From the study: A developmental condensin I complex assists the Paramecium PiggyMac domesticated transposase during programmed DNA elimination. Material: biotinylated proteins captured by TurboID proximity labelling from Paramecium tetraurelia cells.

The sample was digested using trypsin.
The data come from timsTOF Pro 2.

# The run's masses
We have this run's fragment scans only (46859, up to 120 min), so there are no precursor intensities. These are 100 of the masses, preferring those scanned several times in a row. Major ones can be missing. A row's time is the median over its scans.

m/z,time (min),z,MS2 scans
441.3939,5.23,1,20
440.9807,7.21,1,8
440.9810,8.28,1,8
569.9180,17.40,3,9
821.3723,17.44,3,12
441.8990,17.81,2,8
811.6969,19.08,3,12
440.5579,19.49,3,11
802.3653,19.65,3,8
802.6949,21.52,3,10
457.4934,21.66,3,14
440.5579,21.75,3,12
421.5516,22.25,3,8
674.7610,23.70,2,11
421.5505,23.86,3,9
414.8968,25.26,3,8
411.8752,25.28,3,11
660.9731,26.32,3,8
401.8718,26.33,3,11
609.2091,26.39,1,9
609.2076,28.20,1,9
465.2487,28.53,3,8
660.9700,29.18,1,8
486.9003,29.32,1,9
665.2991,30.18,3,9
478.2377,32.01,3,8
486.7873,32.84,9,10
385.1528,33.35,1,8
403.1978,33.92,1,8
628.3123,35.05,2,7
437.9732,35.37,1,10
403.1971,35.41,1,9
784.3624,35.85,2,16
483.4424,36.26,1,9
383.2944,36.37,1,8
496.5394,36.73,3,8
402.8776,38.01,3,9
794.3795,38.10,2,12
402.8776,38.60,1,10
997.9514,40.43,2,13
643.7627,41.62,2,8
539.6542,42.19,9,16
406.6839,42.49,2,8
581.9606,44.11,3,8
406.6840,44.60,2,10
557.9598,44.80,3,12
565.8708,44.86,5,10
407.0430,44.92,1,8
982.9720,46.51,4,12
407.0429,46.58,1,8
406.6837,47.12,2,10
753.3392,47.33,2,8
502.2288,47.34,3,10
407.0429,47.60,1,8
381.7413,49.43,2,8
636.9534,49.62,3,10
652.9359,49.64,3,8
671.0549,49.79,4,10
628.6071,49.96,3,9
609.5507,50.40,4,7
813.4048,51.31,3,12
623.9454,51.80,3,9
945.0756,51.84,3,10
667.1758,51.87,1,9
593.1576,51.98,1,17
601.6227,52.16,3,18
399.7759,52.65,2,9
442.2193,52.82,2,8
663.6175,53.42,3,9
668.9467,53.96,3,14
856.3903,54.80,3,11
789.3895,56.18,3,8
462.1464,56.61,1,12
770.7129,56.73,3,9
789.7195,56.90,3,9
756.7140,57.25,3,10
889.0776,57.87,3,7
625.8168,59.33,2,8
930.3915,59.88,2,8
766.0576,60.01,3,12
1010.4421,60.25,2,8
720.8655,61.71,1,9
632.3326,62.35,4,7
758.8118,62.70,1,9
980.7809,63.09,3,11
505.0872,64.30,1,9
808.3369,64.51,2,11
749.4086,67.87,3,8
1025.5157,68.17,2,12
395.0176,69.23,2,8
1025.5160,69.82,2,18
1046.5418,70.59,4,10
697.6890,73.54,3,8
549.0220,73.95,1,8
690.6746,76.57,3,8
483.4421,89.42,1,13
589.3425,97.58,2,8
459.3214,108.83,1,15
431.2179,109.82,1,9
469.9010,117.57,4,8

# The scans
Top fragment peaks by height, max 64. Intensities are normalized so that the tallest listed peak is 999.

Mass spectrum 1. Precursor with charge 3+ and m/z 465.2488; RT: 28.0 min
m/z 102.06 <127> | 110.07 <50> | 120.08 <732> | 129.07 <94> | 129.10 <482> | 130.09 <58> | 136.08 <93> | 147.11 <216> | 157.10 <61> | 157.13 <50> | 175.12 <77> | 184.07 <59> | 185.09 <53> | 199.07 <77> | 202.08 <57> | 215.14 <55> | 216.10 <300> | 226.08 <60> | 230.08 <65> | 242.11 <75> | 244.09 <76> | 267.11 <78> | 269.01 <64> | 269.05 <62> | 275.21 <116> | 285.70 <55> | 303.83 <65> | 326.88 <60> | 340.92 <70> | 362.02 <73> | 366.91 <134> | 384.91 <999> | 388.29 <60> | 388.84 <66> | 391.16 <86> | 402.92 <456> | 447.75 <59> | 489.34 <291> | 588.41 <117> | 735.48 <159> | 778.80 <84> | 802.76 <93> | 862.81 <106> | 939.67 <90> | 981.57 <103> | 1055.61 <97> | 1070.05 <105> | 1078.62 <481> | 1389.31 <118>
Candidate: TNAENEFVTIKK, confident
From: Keratin, type II cytoskeletal 1 (KRT1, P04264, Homo sapiens) (or a close relative), a common contaminant
Ion assignments: imm. E = 102.06; imm. F = 120.08; y1-H2O = 129.10; y1-NH3 = 130.09; y1 = 147.11; b2-NH3 = 199.07; b2 = 216.10; y2 = 275.21; y5-H2O++ = 285.70; y3 = 388.29; int(NEF) = 391.16; y4 = 489.34; y5 = 588.41; y6 = 735.48

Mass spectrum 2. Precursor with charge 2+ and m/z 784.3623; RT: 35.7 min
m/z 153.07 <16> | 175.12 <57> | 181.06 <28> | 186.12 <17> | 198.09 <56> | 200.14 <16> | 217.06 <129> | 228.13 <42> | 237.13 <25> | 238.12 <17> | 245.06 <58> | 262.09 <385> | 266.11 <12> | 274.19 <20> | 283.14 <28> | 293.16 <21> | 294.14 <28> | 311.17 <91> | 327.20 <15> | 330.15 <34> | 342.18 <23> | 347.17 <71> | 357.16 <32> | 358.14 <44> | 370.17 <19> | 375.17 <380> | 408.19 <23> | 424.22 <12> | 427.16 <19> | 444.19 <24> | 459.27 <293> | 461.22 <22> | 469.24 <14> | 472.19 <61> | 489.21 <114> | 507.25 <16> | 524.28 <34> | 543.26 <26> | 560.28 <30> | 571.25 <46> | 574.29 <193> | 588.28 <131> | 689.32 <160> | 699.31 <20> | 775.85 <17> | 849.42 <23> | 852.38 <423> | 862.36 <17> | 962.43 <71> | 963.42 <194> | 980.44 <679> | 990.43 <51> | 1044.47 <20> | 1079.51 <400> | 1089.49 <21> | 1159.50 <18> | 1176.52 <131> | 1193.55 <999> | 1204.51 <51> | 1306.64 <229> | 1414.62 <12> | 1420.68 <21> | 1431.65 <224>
Candidate: M(ox)NINVQYDDGQVR, confident
From: PiggyBac transposable element-derived protein domain-containing protein (GSPATT00016627001, A0DFJ7)
Ion assignments: y1 = 175.12; b2-CH4SO = 198.09; int(NI-CO) = 200.14; int(NI) = 228.13; b2-NH3 = 245.06; b2 = 262.09; y2 = 274.19; b3-CH4SO = 311.17; int(INV) = 327.20; int(NIN) = 342.18; a3 = 347.17; b3-H2O = 357.16; b3-NH3 = 358.14; b3 = 375.17; y4 = 459.27; a4 = 461.22; b4-NH3 = 472.19; b4 = 489.21; b5-CH4SO = 524.28; a5 = 560.28; b5-NH3 = 571.25; y5 = 574.29; b5 = 588.28; y6 = 689.32; b6-NH3 = 699.31; p-NH3++ = 775.85; y7 = 852.38; y8-H2O = 962.43; y8-NH3 = 963.42; y8 = 980.44; y9 = 1079.51; y10-NH3 = 1176.52; y10 = 1193.55; y11 = 1306.64; y12 = 1420.68

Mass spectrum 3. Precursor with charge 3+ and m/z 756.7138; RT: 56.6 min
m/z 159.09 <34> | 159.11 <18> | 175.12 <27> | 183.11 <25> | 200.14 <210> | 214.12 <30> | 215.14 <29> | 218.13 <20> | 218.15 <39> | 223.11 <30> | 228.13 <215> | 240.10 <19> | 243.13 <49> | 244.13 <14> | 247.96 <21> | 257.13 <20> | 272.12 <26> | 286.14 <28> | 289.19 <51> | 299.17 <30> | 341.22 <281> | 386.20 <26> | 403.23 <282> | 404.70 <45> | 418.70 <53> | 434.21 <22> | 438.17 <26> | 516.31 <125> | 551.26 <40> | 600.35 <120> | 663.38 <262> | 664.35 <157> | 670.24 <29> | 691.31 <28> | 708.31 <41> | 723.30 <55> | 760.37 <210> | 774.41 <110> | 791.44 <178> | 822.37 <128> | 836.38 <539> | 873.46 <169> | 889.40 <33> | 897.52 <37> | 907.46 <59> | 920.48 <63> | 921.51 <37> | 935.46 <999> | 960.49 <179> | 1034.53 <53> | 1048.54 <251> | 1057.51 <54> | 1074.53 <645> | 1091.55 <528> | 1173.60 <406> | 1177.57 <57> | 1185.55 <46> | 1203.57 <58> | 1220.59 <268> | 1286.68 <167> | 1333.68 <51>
Candidate: LGEHNID(cam)VLEGNEQFINAAK, fairly confident
From: Trypsin (P00761, Sus scrofa), a common contaminant
Ion assignments: y2-H2O = 200.14; int(LE-CO) = 215.14; y2 = 218.15; int(NI) = 228.13; int(LE) = 243.13; int(D(cam)V-CO) = 244.13; int(D(cam)V) = 272.12; int(ID(cam)) = 286.14; y3 = 289.19; int(INA) = 299.17; y4-NH3 = 386.20; y4 = 403.23; b7++ = 418.70; y5 = 516.31; b5 = 551.26; y6 = 663.38; b6 = 664.35; y7-NH3 = 774.41; y7 = 791.44; b7 = 836.38; y16-H2O++ = 907.46; y8 = 920.48; b8 = 935.46; y9 = 1034.53; b9 = 1048.54; y10-NH3 = 1074.53; y10 = 1091.55; b10 = 1177.57; y11-NH3 = 1203.57; y11 = 1220.59; y12 = 1333.68

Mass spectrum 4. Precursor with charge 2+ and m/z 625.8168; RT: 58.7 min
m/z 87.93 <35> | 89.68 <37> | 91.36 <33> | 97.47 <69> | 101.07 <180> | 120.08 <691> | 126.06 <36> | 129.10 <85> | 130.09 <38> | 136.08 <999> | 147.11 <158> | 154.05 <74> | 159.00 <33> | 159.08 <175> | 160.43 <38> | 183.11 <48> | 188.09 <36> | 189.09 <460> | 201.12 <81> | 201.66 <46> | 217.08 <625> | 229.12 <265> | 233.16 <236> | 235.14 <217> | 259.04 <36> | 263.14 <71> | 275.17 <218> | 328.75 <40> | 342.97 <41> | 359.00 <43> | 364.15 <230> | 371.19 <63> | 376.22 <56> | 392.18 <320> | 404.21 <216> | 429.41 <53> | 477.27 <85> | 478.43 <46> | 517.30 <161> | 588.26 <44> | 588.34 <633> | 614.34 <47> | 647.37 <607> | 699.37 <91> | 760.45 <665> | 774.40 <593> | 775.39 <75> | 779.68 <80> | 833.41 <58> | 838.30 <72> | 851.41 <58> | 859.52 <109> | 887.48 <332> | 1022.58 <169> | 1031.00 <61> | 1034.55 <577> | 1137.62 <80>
Candidate: SEFLE(cam)ALEGAK, fairly confident
From: Uncharacterized protein (GSPATT00001876001, A0D718)
Ion assignments: imm. F = 120.08; y1-H2O = 129.10; y1-NH3 = 130.09; y1 = 147.11; a2 = 189.09; y2-NH3 = 201.12; b2 = 217.08; y3 = 275.17; b3 = 364.15; int(LE(cam)A) = 371.19; y4 = 404.21; y5 = 517.30; y6 = 588.34; y7 = 774.40; y8 = 887.48; y9 = 1034.55

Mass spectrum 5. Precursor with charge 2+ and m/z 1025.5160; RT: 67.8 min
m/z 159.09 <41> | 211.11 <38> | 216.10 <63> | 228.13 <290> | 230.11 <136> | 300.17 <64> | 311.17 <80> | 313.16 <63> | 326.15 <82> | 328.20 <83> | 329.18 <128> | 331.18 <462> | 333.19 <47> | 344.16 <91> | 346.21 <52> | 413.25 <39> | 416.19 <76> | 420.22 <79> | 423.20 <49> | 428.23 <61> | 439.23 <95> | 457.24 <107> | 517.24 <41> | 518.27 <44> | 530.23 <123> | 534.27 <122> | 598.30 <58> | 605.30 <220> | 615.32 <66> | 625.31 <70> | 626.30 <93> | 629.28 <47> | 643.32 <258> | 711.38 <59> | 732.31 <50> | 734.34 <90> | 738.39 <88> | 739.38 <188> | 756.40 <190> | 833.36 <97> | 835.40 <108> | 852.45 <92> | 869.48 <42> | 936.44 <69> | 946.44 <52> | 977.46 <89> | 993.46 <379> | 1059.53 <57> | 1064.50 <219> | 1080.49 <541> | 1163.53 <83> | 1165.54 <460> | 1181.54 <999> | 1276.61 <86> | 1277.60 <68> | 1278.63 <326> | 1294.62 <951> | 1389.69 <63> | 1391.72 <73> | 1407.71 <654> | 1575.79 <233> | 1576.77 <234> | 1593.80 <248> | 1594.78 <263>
Candidate: INTQWLLTSGTTEANAW(ox)K, tentative
From: Streptavidin (P22629, Streptomyces avidinii), a common contaminant, if the peptide is right
Ion assignments: imm. W = 159.09; b2-NH3 = 211.11; int(NT) = 216.10; b2 = 228.13; int(TQ) = 230.11; int(WL) = 300.17; b3-H2O = 311.17; int(NTQ-H2O) = 326.15; b3 = 329.18; y2-H2O = 331.18; int(NTQ) = 344.16; int(WLL) = 413.25; int(TQW) = 416.19; y3 = 420.22; int(QWL) = 428.23; b4-H2O = 439.23; b4 = 457.24; y4-NH3 = 517.24; int(NTQW) = 530.23; y4 = 534.27; y5 = 605.30; a5 = 615.32; b5-H2O = 625.31; b5-NH3 = 626.30; b5 = 643.32; y6 = 734.34; b6-H2O = 738.39; b6-NH3 = 739.38; b6 = 756.40; y7 = 835.40; b7-NH3 = 852.45; b7 = 869.48; y8 = 936.44; y9 = 993.46; y10 = 1080.49; y11-H2O = 1163.53; y11 = 1181.54; y12-H2O = 1276.61; y12-NH3 = 1277.60; y12 = 1294.62; y13-H2O = 1389.69; y13 = 1407.71; y14-H2O = 1575.79; y14-NH3 = 1576.77

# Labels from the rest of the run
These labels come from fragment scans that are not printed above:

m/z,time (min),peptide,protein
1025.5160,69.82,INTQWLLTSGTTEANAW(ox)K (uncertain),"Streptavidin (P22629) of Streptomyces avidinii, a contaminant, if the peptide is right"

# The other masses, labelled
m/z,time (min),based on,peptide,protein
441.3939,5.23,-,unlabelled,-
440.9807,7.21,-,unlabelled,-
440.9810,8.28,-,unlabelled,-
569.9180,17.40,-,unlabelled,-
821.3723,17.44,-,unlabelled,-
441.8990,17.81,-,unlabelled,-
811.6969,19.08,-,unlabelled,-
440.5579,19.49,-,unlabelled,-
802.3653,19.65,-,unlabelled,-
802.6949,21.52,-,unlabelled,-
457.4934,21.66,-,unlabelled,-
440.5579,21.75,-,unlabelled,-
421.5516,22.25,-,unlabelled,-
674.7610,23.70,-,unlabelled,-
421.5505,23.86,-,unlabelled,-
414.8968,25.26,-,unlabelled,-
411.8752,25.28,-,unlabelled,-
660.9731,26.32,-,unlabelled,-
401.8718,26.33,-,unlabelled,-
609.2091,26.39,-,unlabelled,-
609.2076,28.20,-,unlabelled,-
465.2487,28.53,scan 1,TNAENEFVTIKK,"KRT1 of Homo sapiens (or a close relative), a contaminant"
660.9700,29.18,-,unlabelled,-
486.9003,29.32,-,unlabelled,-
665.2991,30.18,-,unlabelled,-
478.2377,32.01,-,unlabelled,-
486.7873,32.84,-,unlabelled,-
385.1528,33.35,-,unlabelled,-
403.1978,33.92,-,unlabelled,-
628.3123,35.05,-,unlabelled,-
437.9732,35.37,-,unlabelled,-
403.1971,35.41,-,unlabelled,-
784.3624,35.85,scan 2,M(ox)NINVQYDDGQVR,PiggyBac transposable element-derived protein domain-containing protein (A0DFJ7)
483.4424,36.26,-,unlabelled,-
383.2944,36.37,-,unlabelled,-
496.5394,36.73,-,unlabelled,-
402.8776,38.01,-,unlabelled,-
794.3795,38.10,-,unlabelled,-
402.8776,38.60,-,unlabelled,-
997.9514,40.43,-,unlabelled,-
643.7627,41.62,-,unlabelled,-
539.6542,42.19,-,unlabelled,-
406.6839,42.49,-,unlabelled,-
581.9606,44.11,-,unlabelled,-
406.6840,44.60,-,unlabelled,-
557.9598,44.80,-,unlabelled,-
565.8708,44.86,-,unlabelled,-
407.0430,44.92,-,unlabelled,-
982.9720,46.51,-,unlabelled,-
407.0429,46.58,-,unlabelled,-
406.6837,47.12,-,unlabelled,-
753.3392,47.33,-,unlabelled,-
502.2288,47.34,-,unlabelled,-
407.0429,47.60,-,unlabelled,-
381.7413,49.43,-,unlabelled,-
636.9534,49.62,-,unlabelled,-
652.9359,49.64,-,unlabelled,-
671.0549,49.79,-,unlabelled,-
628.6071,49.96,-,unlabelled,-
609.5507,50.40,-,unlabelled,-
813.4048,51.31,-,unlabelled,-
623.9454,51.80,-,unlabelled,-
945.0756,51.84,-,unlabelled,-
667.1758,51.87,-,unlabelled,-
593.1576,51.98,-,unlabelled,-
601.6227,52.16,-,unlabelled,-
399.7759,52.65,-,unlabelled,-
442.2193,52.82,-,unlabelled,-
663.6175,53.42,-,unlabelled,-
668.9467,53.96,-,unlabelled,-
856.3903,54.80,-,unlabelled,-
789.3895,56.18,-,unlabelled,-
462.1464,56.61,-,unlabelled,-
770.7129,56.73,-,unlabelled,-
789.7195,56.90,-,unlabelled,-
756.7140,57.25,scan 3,LGEHNID(cam)VLEGNEQFINAAK,"Trypsin (P00761) of Sus scrofa, a contaminant"
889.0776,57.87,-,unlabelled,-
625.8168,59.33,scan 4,SEFLE(cam)ALEGAK,Uncharacterized protein (A0D718)
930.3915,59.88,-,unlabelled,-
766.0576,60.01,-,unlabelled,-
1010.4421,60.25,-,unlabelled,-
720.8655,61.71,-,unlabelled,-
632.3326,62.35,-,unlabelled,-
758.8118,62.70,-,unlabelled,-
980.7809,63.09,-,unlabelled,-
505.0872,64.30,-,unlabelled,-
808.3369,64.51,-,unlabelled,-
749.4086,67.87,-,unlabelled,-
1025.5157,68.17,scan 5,INTQWLLTSGTTEANAW(ox)K (uncertain),"Streptavidin (P22629) of Streptomyces avidinii, a contaminant, if the peptide is right"
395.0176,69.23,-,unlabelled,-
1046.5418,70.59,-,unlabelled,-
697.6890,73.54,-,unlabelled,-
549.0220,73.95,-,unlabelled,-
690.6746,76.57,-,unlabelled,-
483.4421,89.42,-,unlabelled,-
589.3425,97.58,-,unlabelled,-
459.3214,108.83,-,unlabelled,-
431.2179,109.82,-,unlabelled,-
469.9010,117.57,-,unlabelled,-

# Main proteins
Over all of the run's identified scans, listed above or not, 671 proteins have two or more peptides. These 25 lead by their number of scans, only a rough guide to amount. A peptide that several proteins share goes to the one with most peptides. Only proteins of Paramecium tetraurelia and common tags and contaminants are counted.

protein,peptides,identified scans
"Streptavidin (P22629, Streptomyces avidinii), a common contaminant",17,110
"Uncharacterized protein (GSPATT00001876001, A0D718)",43,98
"PiggyBac transposable element-derived protein domain-containing protein (GSPATT00016627001, A0DFJ7)",45,81
51A surface protein (Q94710),44,50
"PiggyBac transposable element-derived protein domain-containing protein (GSPATT00012475001, A0D1N4)",32,49
"Keratin, type II cytoskeletal 1 (KRT1, P04264, Homo sapiens), a common contaminant",21,45
"Tubulin beta chain (bPT2, P33188)",17,37
"Trypsin (P00761, Sus scrofa), a common contaminant",10,36
"Chromosome undetermined scaffold_48, whole genome shotgun sequence (GSPATT00016207001, Q6PRD4)",16,32
"Keratin, type I cytoskeletal 9 (KRT9, P35527, Homo sapiens), a common contaminant",15,30
"RNA helicase (GSPATT00013345001, A0D4B2)",24,28
"Tr-type G domain-containing protein (GSPATT00037624001, A0CEH0)",21,28
"Keratin, type I cytoskeletal 10 (KRT10, P13645, Homo sapiens), a common contaminant",19,28
"Histidine kinase/HSP90-like ATPase domain-containing protein (GSPATT00027802001, A0BE04)",22,27
"Bifunctional ligase/repressor BirA (birA, P06709, Escherichia coli), a common contaminant",10,27
"Tubulin alpha chain (alphaPT2, Q94713)",17,24
"ATP synthase subunit alpha (GSPATT00039376001, A0DB02)",19,23
"Elongation factor 1-alpha (EF-1a, Q9U9C6)",13,21
"BDBT FKBP like N-terminal domain-containing protein (GSPATT00002579001, A0DQ62)",13,21
"Small ribosomal subunit protein eS1 (GSPATT00035275001, A0C5S9)",18,20
"Poly [ADP-ribose] polymerase (GSPATT00033484001, A0BYL4)",19,19
"Beta/gamma crystallin 'Greek key' domain-containing protein (GSPATT00029566001, A0BK69)",16,19
"40S ribosomal protein S3 (GSPATT00020144001, A0DTU4)",14,19
"MmgE/PrpD N-terminal domain-containing protein (GSPATT00022808001, A0E2W9)",16,17
"ADP,ATP carrier protein (GSPATT00032993001, A0BX73)",14,17